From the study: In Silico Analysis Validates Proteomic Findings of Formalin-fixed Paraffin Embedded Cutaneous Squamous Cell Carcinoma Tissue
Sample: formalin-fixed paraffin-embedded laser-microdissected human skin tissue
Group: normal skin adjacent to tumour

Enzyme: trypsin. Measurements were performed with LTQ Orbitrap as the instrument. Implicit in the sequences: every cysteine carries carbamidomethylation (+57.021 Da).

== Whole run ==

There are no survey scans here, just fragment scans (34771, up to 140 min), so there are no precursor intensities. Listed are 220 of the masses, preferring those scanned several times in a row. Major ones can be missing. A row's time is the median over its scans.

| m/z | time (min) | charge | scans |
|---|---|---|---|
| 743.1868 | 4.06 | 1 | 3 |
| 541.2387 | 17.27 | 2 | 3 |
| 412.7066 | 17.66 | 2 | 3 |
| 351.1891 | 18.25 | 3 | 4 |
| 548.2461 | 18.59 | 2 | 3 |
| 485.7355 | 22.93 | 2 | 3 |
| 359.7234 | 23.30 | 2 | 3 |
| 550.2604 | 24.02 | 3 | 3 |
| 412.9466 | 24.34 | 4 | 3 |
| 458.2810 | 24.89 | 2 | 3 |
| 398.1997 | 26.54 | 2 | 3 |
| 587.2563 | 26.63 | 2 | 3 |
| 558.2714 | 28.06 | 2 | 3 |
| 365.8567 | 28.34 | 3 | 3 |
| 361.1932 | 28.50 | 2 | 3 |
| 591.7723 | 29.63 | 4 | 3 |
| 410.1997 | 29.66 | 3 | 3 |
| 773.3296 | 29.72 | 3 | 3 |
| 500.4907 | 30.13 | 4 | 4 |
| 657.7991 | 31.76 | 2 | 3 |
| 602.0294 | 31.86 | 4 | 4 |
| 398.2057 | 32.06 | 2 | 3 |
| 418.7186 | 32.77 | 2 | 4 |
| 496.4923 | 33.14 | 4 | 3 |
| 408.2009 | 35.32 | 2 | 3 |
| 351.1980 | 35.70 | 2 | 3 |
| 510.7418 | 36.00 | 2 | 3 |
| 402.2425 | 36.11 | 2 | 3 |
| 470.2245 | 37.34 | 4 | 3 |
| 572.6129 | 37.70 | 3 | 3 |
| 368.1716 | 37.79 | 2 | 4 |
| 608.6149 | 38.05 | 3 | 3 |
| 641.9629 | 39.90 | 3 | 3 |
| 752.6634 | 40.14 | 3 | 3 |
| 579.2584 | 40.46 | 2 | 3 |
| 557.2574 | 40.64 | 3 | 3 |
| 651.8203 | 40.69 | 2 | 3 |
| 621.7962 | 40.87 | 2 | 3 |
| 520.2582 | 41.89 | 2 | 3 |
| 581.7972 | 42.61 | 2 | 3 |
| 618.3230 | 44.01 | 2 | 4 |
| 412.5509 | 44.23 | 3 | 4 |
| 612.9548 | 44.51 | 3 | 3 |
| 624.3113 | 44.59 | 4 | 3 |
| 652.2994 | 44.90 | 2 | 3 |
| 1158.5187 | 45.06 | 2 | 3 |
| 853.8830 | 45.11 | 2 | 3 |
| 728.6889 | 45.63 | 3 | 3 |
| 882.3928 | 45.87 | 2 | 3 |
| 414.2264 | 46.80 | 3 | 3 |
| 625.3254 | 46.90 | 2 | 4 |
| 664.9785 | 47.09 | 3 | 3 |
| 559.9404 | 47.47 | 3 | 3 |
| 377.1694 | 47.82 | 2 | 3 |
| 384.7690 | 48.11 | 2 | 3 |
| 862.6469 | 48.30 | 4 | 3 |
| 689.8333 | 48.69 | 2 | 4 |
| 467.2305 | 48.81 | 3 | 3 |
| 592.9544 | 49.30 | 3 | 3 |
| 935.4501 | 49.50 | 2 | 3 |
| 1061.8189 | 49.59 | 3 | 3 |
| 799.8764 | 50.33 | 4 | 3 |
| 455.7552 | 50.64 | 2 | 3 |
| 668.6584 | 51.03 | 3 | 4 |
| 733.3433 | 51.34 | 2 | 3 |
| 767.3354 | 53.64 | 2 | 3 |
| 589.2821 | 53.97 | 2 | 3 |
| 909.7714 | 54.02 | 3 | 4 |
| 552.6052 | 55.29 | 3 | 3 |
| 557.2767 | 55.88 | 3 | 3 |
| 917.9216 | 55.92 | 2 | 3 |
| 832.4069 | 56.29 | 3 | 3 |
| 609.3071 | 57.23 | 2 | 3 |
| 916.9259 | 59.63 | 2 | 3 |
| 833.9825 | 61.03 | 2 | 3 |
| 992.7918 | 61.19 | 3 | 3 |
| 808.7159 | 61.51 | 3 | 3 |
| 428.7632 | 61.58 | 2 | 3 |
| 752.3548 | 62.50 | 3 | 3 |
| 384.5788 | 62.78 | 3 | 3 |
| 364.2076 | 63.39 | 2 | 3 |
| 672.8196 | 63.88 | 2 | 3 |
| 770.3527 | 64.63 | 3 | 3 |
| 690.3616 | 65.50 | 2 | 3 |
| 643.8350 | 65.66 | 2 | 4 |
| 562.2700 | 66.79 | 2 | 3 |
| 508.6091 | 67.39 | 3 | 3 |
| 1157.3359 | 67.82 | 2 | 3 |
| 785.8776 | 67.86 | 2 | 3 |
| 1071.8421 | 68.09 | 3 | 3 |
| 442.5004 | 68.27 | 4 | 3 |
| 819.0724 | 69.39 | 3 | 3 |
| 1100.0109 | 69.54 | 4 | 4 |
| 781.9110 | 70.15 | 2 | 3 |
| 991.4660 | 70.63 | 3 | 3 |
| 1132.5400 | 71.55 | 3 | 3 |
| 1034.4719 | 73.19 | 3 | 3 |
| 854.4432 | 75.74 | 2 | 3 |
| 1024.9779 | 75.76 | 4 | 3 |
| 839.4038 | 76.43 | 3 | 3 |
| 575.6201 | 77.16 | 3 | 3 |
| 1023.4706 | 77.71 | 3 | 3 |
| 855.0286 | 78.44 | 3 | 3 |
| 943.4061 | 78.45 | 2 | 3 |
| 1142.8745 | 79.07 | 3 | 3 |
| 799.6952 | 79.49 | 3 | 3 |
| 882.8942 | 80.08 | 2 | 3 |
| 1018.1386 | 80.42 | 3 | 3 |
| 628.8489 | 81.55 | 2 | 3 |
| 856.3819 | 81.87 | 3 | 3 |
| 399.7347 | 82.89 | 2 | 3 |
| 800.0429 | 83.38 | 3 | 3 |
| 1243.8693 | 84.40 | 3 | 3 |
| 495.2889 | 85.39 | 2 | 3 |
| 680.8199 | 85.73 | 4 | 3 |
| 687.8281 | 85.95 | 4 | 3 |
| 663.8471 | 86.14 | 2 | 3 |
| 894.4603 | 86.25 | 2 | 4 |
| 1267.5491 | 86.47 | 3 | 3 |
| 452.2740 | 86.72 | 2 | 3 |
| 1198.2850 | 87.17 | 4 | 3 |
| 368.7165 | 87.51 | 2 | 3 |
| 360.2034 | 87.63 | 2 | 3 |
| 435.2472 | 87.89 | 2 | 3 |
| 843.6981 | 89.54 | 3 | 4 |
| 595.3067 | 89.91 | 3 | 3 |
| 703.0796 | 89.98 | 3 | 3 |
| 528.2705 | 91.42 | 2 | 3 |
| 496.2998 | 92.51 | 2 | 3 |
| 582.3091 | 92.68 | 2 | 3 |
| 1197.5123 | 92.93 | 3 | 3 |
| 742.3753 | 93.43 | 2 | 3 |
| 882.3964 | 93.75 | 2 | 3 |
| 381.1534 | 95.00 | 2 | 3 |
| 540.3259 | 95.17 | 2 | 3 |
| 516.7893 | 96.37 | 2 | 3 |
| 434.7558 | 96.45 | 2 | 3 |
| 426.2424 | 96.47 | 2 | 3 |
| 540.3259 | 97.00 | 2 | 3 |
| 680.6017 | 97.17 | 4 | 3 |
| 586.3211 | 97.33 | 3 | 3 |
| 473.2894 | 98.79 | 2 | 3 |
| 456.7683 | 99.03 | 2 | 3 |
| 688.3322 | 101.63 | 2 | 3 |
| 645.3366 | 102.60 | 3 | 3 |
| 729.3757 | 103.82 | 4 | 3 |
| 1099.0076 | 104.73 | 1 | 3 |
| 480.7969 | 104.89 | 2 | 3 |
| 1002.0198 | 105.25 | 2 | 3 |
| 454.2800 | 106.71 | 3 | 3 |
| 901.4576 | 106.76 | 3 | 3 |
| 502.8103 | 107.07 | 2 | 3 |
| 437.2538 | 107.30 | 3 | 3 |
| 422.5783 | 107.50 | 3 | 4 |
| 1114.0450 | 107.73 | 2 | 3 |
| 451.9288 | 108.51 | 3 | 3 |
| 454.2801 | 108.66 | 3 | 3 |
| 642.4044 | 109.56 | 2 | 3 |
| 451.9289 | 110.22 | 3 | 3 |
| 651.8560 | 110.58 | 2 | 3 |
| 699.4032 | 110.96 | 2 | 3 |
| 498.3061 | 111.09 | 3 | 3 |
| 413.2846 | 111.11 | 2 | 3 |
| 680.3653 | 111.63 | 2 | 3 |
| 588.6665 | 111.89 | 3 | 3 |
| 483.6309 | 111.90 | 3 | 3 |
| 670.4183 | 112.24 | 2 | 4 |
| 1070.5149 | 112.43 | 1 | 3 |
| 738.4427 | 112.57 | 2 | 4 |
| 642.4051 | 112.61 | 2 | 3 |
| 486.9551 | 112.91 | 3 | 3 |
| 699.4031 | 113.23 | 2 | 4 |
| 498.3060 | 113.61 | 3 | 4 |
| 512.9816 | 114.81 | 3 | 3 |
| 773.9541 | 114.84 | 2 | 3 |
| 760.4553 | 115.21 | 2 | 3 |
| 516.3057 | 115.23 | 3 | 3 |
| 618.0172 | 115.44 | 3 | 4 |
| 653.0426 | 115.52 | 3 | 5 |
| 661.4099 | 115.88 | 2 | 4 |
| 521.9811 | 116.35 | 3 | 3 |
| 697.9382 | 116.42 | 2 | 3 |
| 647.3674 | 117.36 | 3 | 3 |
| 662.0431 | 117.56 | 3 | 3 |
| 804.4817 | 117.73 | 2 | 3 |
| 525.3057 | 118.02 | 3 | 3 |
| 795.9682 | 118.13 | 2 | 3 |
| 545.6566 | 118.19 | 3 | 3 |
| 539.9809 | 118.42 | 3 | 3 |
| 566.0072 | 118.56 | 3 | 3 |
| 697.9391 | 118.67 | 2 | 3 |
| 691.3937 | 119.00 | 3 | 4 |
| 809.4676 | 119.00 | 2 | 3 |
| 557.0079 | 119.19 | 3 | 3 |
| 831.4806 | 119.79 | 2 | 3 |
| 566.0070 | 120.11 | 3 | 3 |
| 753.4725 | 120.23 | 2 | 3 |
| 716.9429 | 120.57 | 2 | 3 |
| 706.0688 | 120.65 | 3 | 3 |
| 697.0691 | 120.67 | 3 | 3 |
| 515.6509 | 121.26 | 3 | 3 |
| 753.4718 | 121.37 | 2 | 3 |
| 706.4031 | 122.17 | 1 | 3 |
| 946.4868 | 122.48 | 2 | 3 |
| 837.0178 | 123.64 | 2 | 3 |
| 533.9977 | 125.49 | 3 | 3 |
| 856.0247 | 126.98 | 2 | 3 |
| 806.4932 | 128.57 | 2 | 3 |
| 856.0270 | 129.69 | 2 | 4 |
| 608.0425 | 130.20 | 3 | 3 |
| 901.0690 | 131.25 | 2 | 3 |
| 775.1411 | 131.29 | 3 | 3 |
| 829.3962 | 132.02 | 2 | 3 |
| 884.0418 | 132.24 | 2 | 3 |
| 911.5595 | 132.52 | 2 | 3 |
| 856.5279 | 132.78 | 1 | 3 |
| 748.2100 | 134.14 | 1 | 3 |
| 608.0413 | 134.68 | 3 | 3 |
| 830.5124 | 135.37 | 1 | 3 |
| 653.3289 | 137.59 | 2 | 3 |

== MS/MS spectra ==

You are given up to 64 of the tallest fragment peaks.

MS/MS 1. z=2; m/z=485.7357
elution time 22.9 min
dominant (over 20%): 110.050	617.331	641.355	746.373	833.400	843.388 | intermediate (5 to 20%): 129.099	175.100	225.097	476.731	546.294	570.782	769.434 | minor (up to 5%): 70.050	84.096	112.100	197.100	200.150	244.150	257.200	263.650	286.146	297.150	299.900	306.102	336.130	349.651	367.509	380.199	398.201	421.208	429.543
Suggested sequence: HSEAATAQR (prob. 99%)
From: Heterogeneous nuclear ribonucleoprotein D0 (HNRNPD, Q14103)
Fragment assignments:
- y5, 546.294
- y6, 617.331
- y7, 746.373
- y8, 833.400
- b2, 225.097
- y2-NH3, 286.146
- b3-H2O, 336.130
- a2, 197.100
- parent-H2O++, 476.731

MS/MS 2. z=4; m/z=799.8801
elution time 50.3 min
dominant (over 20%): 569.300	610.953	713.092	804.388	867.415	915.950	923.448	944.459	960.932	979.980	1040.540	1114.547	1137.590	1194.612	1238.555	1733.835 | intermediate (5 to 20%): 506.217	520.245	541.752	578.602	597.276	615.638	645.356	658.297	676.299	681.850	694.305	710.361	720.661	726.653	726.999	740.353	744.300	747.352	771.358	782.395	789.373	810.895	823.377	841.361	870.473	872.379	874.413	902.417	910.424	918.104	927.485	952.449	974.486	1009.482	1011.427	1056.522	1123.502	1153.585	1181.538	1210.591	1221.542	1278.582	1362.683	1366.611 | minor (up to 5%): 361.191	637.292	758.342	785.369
Suggested sequence: GAP[Oxidation]GEKGEGGP[Oxidation]P[Oxidation]GVAGPP[Oxidation]GGSGPAGPP[Oxidation]GPQGVKGER (prob. 30%)
From: Collagen alpha-1(III) chain (COL3A1, P02461), if the peptide is right
Fragment assignments:
- y6, 645.356
- y8, 870.473
- y9, 927.485
- y10, 1040.540
- y11, 1137.590
- y11++, 569.300
- y12, 1194.612
- y14++, 681.850
- y15++, 710.361
- y17++, 782.395
- y18++, 810.895
- y19, 1733.835
- y19++, 867.415
- y20++, 915.950
- y21++, 944.459
- y22++, 979.980
- y25++, 1114.547
- b14, 1238.555
- b16, 1366.611

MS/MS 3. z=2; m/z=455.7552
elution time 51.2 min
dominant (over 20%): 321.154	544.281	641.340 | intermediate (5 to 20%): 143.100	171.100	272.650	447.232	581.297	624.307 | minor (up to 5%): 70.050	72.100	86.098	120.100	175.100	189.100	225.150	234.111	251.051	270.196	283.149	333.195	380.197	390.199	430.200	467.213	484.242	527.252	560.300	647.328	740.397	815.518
Suggested sequence: GLVPPNASR (prob. 99%)
From: Galectin-7 (LGALS7, P47929)
Fragment assignments:
- y4, 447.232
- y5, 544.281
- y5++, 272.650
- y6, 641.340
- y7, 740.397
- y4-NH3, 430.200
- y5-NH3, 527.252
- y6-NH3, 624.307
- immonium L/I, 86.098

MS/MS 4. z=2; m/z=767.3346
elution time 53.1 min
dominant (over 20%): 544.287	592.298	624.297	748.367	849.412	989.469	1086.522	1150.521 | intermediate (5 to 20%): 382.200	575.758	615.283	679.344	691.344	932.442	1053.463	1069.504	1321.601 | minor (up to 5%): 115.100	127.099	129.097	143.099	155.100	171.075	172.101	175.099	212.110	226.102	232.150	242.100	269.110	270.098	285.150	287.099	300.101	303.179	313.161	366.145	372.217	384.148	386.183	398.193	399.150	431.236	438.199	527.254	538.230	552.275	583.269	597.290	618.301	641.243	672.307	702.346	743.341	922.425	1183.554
Suggested sequence: GDGGPPGM[Oxidation]TGFP[Oxidation]GAAGR (prob. 85%)
From: Collagen alpha-2(I) chain (COL1A2, P08123)
Fragment assignments:
- y3, 303.179
- y5, 431.236
- y6, 544.287
- y7, 691.344
- y8, 748.367
- y9, 849.412
- y11, 1053.463
- y12, 1150.521
- y12++, 575.758
- y13++, 624.297
- b4, 287.099
- b5, 384.148
- b7, 538.230
- y6-NH3, 527.254
- y11-CH4SO, 989.469
- y12-CH4SO, 1086.522
- y13-H2O++, 615.283
- y15-H2O++, 672.307
- b5-H2O, 366.145
- internal P[Oxidation]G, 171.075

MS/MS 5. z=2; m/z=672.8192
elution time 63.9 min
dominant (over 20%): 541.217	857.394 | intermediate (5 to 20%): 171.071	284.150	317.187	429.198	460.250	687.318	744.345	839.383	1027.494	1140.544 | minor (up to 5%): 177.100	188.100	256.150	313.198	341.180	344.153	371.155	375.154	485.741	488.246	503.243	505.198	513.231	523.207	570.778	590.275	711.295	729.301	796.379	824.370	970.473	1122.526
Suggested sequence: GFP[Oxidation]GLP[Oxidation]GPSGEP[Oxidation]GK (prob. 75%)
From: Collagen alpha-1(I) chain (COL1A1, P02452) (or a close relative), if the peptide is right
Fragment assignments:
- y5, 503.243
- y6, 590.275
- y7, 687.318
- y8, 744.345
- y9, 857.394
- y9++, 429.198
- y10, 970.473
- y10++, 485.741
- y11, 1027.494
- y12, 1140.544
- y12++, 570.778
- b5, 488.246
- y9-H2O, 839.383
- y12-H2O, 1122.526
- a2, 177.100
- a5, 460.250
- internal GLP[Oxidation]G, 341.180
- internal PSGE, 371.155
- internal P[Oxidation]GPSGE, 541.217

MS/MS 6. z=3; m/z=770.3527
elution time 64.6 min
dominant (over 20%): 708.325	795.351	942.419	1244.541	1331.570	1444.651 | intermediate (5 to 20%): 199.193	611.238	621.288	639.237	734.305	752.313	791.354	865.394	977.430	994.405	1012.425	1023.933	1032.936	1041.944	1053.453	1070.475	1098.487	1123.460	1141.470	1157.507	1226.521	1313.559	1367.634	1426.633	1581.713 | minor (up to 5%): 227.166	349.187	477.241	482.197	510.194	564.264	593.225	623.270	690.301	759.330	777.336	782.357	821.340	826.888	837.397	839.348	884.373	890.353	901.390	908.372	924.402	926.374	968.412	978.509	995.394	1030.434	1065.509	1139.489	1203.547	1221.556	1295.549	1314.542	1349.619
Suggested sequence: LLEGEDAHLSSSQFSSGSQSSR (prob. 99%)
From: Keratin, type I cytoskeletal 14 (KRT14, P02533) (or a close relative)
Fragment assignments:
- y4, 477.241
- y5, 564.264
- y6, 621.288
- y7, 708.325
- y8, 795.351
- y9, 942.419
- y10, 1070.475
- y11, 1157.507
- y12, 1244.541
- y13, 1331.570
- y14, 1444.651
- y15, 1581.713
- y15++, 791.354
- y16++, 826.888
- y19++, 977.430
- y20++, 1041.944
- y21++, 1098.487
- b8, 865.394
- b10, 1065.509
- b13, 1367.634
- y7-H2O, 690.301
- y8-H2O, 777.336
- y9-H2O, 924.402
- y10-NH3, 1053.453
- y11-H2O, 1139.489
- y12-H2O, 1226.521
- y13-H2O, 1313.559
- y13-NH3, 1314.542
- y14-H2O, 1426.633
- y15-H2O++, 782.357
- y19-H2O++, 968.412
- y20-H2O++, 1032.936
- b12-H2O, 1221.556
- b13-H2O, 1349.619
- a8, 837.397

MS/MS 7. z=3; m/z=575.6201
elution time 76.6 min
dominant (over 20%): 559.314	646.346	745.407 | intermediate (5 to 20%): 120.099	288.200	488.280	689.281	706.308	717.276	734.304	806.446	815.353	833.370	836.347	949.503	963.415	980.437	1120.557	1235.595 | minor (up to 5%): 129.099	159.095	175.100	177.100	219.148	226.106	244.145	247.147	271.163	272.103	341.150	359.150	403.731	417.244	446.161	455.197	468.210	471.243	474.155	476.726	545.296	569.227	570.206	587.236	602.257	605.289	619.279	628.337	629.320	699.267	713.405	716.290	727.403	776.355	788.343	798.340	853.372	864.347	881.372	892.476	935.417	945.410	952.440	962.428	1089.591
Suggested sequence: VFDKDGNGFVSAAELR (prob. 99%)
From: Calmodulin-like protein 3 (CALML3, P27482)
Fragment assignments:
- y2, 288.200
- y3, 417.244
- y4, 488.280
- y5, 559.314
- y6, 646.346
- y7, 745.407
- y8, 892.476
- y9, 949.503
- y11, 1120.557
- y12, 1235.595
- b2, 247.147
- b5, 605.289
- b7, 776.355
- b8, 833.370
- b9, 980.437
- b12++, 619.279
- y4-NH3, 471.243
- y6-H2O, 628.337
- y6-NH3, 629.320
- y7-H2O, 727.403
- b8-H2O, 815.353
- b9-H2O, 962.428
- b9-NH3, 963.415
- a2, 219.148
- a9, 952.440
- internal DKD, 359.150

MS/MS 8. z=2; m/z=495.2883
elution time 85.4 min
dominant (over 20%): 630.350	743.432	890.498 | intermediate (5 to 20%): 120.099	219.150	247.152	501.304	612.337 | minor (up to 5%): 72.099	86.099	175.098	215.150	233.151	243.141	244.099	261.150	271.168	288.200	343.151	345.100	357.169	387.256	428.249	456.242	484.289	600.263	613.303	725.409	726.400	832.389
Suggested sequence: VFLENVIR (prob. 95%)
From: Histone H4 (H4C1, P62805)
Fragment assignments:
- y2, 288.200
- y5, 630.350
- y6, 743.432
- y7, 890.498
- y4-NH3, 484.289
- y5-H2O, 612.337
- y6-NH3, 726.400
- a2, 219.150
- internal LENV, 456.242
- immonium L/I, 86.099

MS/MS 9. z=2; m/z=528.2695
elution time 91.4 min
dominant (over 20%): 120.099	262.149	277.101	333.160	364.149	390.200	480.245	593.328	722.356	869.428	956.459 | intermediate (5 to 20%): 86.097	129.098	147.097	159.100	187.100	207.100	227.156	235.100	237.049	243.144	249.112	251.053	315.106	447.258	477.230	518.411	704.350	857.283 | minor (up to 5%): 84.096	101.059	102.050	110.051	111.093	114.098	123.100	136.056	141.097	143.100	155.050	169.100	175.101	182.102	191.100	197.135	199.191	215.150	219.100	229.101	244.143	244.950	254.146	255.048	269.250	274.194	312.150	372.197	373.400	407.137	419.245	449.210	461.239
Suggested sequence: VSFELFADK (prob. 85%)
From: Peptidyl-prolyl cis-trans isomerase A (PPIA, P62937)
Fragment assignments:
- y4, 480.245
- y5, 593.328
- y7, 869.428
- y8, 956.459
- y6-H2O, 704.350
- b2-H2O, 169.100
- internal SFE, 364.149
- internal FEL, 390.200
- internal ELFA, 461.239
- immonium L/I, 86.097

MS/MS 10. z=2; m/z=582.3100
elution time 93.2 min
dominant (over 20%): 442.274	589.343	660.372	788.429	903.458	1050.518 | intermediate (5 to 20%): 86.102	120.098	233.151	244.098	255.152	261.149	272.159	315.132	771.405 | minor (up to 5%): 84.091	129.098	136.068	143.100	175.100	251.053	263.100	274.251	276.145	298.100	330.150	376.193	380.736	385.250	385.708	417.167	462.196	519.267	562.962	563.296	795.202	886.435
Suggested sequence: LFDQAFGLPR (prob. 99%)
From: Heat shock protein beta-1 (HSPB1, P04792)
Fragment assignments:
- y3, 385.250
- y4, 442.274
- y5, 589.343
- y6, 660.372
- y7, 788.429
- y8, 903.458
- y9, 1050.518
- y7-NH3, 771.405
- y8-NH3, 886.435
- internal FD, 263.100
- internal FDQA, 462.196

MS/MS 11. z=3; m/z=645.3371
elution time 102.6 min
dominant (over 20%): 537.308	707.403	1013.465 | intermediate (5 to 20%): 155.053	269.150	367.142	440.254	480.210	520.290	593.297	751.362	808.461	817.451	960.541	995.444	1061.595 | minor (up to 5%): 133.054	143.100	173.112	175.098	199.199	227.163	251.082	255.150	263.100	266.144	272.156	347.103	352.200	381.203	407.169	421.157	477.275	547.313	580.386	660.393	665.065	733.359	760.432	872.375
Suggested sequence: DNHLLGTFDLTGIPPAPR (prob. 90%)
From: Endoplasmic reticulum chaperone BiP (HSPA5, P11021)
Fragment assignments:
- y4, 440.254
- y5, 537.308
- y7, 707.403
- y8, 808.461
- b4, 480.210
- b5, 593.297
- b7, 751.362
- b9, 1013.465
- y5-NH3, 520.290
- b7-H2O, 733.359
- b9-H2O, 995.444
- internal FD, 263.100
- internal LGT, 272.156

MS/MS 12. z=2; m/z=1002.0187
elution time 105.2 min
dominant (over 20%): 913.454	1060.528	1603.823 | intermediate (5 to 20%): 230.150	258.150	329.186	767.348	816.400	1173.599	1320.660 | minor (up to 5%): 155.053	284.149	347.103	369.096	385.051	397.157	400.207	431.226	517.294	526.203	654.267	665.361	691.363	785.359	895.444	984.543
Suggested sequence: GTVAAPSVFIFPPSDEQLK (prob. 99%)
From: Immunoglobulin kappa light chain (P0DOX7)
Fragment assignments:
- y4, 517.294
- y7, 816.400
- y8, 913.454
- y9, 1060.528
- y10, 1173.599
- y11, 1320.660
- y14, 1603.823
- b3, 258.150
- b4, 329.186
- y8-H2O, 895.444
- b8-H2O, 665.361
- a3, 230.150
- internal PSVF, 431.226
- internal PPSDEQ, 654.267

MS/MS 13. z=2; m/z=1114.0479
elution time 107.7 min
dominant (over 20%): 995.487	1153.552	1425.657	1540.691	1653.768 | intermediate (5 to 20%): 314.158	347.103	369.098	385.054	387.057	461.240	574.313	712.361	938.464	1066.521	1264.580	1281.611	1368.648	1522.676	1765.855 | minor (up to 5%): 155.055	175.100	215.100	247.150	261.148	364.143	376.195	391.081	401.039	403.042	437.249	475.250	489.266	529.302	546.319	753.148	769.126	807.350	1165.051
Suggested sequence: DVVFLIDGSQSAGPEFQYVR (prob. 99%)
From: Collagen alpha-3(VI) chain (COL6A3, P12111)
Fragment assignments:
- y3, 437.249
- y5, 712.361
- y7, 938.464
- y8, 995.487
- y9, 1066.521
- y10, 1153.552
- y11, 1281.611
- y12, 1368.648
- y13, 1425.657
- y14, 1540.691
- y15, 1653.768
- b2, 215.100
- b4, 461.240
- b5, 574.313
- y11-NH3, 1264.580
- y14-H2O, 1522.676
- a5, 546.319
- internal FLID, 489.266

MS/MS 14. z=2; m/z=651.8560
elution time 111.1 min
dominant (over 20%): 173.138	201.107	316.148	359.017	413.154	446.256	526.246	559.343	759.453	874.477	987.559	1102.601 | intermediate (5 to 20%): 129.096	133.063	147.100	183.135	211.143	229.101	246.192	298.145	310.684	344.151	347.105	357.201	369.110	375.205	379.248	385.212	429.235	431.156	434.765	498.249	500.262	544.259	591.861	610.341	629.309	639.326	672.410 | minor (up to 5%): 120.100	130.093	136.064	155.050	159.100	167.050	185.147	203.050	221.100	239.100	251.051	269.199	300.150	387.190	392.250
Suggested sequence: SLDLDSIIAEVK (prob. 99%)
From: Keratin, type II cytoskeletal 1 (KRT1, P04264) (or a close relative)
Fragment assignments:
- y4, 446.256
- y5, 559.343
- y7, 759.453
- y8, 874.477
- y9, 987.559
- y10, 1102.601
- b3, 316.148
- b4, 429.235
- b5, 544.259
- b3-H2O, 298.145
- b5-H2O, 526.246

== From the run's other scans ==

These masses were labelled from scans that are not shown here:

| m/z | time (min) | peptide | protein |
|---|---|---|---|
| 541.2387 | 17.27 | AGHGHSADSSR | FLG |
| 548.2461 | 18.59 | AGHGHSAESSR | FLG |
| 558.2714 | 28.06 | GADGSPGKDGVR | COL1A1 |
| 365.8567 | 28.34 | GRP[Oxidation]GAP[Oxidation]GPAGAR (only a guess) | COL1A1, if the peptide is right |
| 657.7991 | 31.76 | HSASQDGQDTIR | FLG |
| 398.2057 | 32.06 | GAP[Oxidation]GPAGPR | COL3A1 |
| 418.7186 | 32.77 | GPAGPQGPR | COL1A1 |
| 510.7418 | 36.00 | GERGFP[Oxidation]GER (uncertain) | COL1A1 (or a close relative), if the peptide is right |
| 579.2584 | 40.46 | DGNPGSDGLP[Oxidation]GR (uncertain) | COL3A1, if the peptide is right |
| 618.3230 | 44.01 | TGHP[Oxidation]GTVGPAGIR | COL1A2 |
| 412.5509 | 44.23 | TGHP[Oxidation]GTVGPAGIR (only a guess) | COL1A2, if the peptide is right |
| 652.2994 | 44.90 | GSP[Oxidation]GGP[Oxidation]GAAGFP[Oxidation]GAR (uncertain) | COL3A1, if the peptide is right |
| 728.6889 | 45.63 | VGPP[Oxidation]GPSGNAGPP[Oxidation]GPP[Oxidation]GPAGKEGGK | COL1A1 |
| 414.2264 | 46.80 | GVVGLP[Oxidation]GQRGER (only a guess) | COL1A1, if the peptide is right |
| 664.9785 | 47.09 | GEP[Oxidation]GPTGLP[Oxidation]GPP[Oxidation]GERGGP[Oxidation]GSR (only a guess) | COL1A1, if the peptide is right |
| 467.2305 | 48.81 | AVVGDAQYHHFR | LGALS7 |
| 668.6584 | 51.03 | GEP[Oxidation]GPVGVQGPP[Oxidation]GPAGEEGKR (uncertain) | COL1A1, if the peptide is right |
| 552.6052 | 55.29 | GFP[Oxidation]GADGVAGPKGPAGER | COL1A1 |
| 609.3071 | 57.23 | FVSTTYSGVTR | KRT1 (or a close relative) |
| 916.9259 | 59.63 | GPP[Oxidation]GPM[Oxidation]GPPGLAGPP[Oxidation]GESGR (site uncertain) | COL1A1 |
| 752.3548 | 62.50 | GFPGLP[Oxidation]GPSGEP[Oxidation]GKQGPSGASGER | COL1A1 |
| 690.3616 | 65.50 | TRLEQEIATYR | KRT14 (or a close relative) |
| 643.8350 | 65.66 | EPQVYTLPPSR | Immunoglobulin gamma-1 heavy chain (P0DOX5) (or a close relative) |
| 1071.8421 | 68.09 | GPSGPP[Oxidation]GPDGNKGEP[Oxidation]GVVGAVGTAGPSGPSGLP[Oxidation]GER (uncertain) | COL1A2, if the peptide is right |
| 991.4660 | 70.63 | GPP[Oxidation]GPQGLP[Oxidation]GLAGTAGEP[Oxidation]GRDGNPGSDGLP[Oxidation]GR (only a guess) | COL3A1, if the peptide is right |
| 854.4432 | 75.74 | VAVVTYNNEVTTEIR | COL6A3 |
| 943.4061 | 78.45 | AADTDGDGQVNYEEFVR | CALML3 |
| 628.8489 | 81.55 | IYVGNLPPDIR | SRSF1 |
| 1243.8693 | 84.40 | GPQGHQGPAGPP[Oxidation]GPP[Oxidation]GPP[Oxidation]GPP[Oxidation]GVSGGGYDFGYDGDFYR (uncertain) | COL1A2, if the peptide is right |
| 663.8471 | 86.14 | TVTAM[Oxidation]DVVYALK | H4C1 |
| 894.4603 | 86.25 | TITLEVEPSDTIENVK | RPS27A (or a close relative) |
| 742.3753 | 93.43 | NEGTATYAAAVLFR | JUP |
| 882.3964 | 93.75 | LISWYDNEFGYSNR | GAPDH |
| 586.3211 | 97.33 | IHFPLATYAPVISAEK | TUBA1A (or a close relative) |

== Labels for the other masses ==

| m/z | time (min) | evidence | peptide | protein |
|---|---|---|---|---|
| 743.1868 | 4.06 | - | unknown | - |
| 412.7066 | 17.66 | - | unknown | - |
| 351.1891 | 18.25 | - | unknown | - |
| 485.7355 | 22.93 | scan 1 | HSEAATAQR | HNRNPD |
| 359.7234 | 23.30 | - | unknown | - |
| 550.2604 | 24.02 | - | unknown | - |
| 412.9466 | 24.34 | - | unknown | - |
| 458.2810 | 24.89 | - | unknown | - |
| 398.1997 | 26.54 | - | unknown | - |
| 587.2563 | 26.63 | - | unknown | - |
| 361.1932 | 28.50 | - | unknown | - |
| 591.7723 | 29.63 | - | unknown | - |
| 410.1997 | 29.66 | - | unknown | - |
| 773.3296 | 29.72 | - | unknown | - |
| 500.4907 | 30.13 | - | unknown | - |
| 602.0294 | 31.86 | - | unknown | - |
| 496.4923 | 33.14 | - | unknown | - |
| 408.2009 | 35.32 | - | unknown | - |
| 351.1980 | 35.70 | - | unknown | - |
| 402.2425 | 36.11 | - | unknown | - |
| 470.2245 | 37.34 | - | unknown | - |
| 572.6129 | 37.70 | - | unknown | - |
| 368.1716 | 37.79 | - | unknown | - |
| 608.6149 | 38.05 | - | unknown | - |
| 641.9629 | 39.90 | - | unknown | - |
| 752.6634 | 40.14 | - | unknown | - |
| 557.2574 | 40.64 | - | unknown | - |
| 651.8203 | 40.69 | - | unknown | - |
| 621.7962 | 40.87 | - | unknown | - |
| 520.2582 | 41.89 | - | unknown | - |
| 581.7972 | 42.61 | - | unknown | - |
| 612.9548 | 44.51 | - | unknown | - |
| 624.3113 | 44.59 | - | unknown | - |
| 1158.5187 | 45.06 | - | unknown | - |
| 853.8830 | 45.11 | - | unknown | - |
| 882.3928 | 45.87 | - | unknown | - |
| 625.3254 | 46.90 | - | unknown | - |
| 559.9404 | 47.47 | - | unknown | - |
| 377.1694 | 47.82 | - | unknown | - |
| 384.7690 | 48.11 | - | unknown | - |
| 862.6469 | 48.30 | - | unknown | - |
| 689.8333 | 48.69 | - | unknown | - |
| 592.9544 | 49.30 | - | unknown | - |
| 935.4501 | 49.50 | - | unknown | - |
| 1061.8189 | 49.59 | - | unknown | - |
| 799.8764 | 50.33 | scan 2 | GAP[Oxidation]GEKGEGGP[Oxidation]P[Oxidation]GVAGPP[Oxidation]GGSGPAGPP[Oxidation]GPQGVKGER (only a guess) | COL3A1, if the peptide is right |
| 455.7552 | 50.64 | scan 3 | GLVPPNASR | LGALS7 |
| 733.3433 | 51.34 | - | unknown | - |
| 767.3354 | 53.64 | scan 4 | GDGGPPGM[Oxidation]TGFP[Oxidation]GAAGR | COL1A2 |
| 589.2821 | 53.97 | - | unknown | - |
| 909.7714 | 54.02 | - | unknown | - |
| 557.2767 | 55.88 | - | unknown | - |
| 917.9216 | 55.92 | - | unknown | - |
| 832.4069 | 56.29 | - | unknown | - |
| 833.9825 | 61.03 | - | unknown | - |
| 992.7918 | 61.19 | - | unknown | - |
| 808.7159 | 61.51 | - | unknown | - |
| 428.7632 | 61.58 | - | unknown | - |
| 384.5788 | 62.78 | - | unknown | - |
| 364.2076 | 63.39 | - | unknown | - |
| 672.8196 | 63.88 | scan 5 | GFP[Oxidation]GLP[Oxidation]GPSGEP[Oxidation]GK (uncertain) | COL1A1 (or a close relative), if the peptide is right |
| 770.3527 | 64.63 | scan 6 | LLEGEDAHLSSSQFSSGSQSSR | KRT14 (or a close relative) |
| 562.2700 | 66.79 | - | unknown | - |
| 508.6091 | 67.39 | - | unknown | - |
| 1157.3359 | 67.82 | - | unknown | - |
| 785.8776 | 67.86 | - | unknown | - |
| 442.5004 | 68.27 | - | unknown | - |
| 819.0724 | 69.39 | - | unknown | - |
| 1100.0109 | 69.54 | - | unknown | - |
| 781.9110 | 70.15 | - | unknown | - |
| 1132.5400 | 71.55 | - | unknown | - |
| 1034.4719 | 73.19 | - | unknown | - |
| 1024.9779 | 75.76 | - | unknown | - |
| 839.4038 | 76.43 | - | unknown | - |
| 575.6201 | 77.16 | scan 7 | VFDKDGNGFVSAAELR | CALML3 |
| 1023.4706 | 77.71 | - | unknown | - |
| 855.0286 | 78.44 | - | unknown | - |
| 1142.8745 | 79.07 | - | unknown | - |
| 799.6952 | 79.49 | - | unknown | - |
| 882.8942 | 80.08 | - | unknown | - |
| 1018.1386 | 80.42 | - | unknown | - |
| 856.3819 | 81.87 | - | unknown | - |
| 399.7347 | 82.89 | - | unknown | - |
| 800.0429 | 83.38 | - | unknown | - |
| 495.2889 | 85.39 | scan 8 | VFLENVIR | H4C1 |
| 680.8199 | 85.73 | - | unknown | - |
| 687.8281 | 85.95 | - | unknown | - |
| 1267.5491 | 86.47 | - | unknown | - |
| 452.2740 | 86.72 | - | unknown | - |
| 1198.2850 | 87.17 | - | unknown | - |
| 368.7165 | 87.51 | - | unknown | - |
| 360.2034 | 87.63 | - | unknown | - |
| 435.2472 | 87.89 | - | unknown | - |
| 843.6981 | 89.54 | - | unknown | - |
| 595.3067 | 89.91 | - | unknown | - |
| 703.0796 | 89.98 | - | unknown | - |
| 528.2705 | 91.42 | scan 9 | VSFELFADK | PPIA |
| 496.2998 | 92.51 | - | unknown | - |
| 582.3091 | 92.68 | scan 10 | LFDQAFGLPR | HSPB1 |
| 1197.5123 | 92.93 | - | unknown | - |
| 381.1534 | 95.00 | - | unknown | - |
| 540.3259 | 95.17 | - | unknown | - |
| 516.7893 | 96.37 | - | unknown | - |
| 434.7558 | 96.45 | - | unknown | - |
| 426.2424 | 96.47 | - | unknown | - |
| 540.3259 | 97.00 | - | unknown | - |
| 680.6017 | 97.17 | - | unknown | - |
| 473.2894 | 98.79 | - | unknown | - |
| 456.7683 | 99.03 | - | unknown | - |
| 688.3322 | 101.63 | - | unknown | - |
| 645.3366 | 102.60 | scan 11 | DNHLLGTFDLTGIPPAPR | HSPA5 |
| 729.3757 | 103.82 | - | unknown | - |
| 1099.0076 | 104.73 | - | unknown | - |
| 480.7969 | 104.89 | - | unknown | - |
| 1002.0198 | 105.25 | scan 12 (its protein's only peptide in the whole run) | GTVAAPSVFIFPPSDEQLK | Immunoglobulin kappa light chain (P0DOX7) (rests on one peptide) |
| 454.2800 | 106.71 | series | likely an ethoxylated polymer, in a series with steps of C2H4O | - |
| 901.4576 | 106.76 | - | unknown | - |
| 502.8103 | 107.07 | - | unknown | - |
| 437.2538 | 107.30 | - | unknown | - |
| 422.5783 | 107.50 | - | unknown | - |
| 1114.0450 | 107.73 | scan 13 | DVVFLIDGSQSAGPEFQYVR | COL6A3 |
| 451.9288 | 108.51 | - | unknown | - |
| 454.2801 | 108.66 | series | likely an ethoxylated polymer, in a series with steps of C2H4O | - |
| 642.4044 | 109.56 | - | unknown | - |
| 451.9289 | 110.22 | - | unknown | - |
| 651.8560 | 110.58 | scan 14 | SLDLDSIIAEVK | KRT1 (or a close relative) |
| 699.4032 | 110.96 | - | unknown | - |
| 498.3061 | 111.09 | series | likely an ethoxylated polymer, in a series with steps of C2H4O | - |
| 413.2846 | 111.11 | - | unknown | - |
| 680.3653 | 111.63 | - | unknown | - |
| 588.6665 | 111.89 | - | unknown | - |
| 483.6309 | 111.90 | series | likely an ethoxylated polymer, in a series with steps of C2H4O | - |
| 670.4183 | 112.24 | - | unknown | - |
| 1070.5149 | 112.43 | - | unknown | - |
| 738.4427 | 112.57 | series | likely an ethoxylated polymer, in a series with steps of C2H4O | - |
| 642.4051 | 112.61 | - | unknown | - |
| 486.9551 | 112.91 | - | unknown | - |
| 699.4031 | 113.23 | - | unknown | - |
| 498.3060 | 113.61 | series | likely an ethoxylated polymer, in a series with steps of C2H4O | - |
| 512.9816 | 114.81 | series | likely an ethoxylated polymer, in a series with steps of C2H4O | - |
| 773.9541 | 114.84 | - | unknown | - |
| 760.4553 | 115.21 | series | likely an ethoxylated polymer, in a series with steps of C2H4O | - |
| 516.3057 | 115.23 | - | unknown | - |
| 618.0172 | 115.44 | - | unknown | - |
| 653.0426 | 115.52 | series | likely an ethoxylated polymer, in a series with steps of C2H4O | - |
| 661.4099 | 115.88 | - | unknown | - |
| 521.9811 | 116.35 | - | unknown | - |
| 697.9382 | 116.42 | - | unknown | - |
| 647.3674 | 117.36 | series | likely an ethoxylated polymer, in a series with steps of C2H4O | - |
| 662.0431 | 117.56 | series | likely an ethoxylated polymer, in a series with steps of C2H4O | - |
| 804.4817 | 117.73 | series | likely an ethoxylated polymer, in a series with steps of C2H4O | - |
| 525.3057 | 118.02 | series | likely an ethoxylated polymer, in a series with steps of C2H4O | - |
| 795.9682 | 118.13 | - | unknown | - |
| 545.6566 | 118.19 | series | likely an ethoxylated polymer, in a series with steps of C2H4O | - |
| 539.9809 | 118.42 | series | likely an ethoxylated polymer, in a series with steps of C2H4O | - |
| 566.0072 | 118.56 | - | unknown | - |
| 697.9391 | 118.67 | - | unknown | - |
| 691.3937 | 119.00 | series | likely an ethoxylated polymer, in a series with steps of C2H4O | - |
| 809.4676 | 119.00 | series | likely an ethoxylated polymer, in a series with steps of C2H4O | - |
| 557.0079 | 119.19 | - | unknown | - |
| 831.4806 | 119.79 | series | likely an ethoxylated polymer, in a series with steps of C2H4O | - |
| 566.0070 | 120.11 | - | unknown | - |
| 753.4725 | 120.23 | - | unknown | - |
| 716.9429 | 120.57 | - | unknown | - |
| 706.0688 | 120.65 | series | likely an ethoxylated polymer, in a series with steps of C2H4O | - |
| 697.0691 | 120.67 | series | likely an ethoxylated polymer, in a series with steps of C2H4O | - |
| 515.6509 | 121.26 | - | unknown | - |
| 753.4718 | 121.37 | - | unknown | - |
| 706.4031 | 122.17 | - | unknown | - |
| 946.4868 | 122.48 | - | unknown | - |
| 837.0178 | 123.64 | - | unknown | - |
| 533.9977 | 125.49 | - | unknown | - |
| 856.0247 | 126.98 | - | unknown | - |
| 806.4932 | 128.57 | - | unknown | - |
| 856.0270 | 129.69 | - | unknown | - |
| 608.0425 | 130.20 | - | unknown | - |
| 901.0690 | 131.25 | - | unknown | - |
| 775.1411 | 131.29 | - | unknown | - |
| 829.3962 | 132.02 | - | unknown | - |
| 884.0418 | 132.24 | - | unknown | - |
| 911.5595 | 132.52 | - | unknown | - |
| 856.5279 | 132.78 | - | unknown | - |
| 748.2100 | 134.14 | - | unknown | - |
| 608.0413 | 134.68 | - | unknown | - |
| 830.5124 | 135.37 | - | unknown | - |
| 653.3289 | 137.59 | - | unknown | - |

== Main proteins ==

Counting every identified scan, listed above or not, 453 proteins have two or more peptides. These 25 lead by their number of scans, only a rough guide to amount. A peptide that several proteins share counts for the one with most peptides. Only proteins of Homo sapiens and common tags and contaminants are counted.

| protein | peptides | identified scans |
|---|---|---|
| Collagen alpha-1(I) chain (COL1A1, P02452) | 87 | 254 |
| Filaggrin (FLG, P20930) | 81 | 143 |
| Collagen alpha-2(I) chain (COL1A2, P08123) | 61 | 133 |
| Collagen alpha-1(III) chain (COL3A1, P02461) | 44 | 113 |
| Collagen alpha-3(VI) chain (COL6A3, P12111) | 71 | 93 |
| Keratin, type II cytoskeletal 1 (KRT1, P04264) | 43 | 89 |
| Actin, cytoplasmic 2 (ACTG1, P63261) | 24 | 59 |
| Keratin, type I cytoskeletal 14 (KRT14, P02533) | 29 | 55 |
| Heat shock protein beta-1 (HSPB1, P04792) | 16 | 53 |
| Desmoplakin (DSP, P15924) | 42 | 44 |
| Vimentin (VIM, P08670) | 30 | 44 |
| Keratin, type I cytoskeletal 10 (KRT10, P13645) | 23 | 42 |
| Galectin-7 (LGALS7, P47929) | 13 | 42 |
| Albumin (ALB, P02768) | 32 | 40 |
| Keratin, type II cytoskeletal 6A (KRT6A, P02538) | 24 | 40 |
| Keratin, type II cytoskeletal 5 (KRT5, P13647) | 22 | 32 |
| Prelamin-A/C (LMNA, P02545) | 28 | 31 |
| 14-3-3 protein sigma (SFN, P31947) | 18 | 31 |
| Histone H4 (H4C1, P62805) | 11 | 31 |
| Annexin A2 (ANXA2, P07355) | 22 | 30 |
| Ubiquitin-ribosomal protein eS31 fusion protein (RPS27A, P62979) (or a close relative) | 9 | 30 |
| Plectin (PLEC, Q15149) | 27 | 28 |
| Collagen alpha-1(VI) chain (COL6A1, P12109) | 16 | 28 |
| Histone H2B type 1-D (H2BC5, P58876) (or a close relative) | 14 | 28 |
| Keratin, type I cytoskeletal 9 (KRT9, P35527) | 18 | 27 |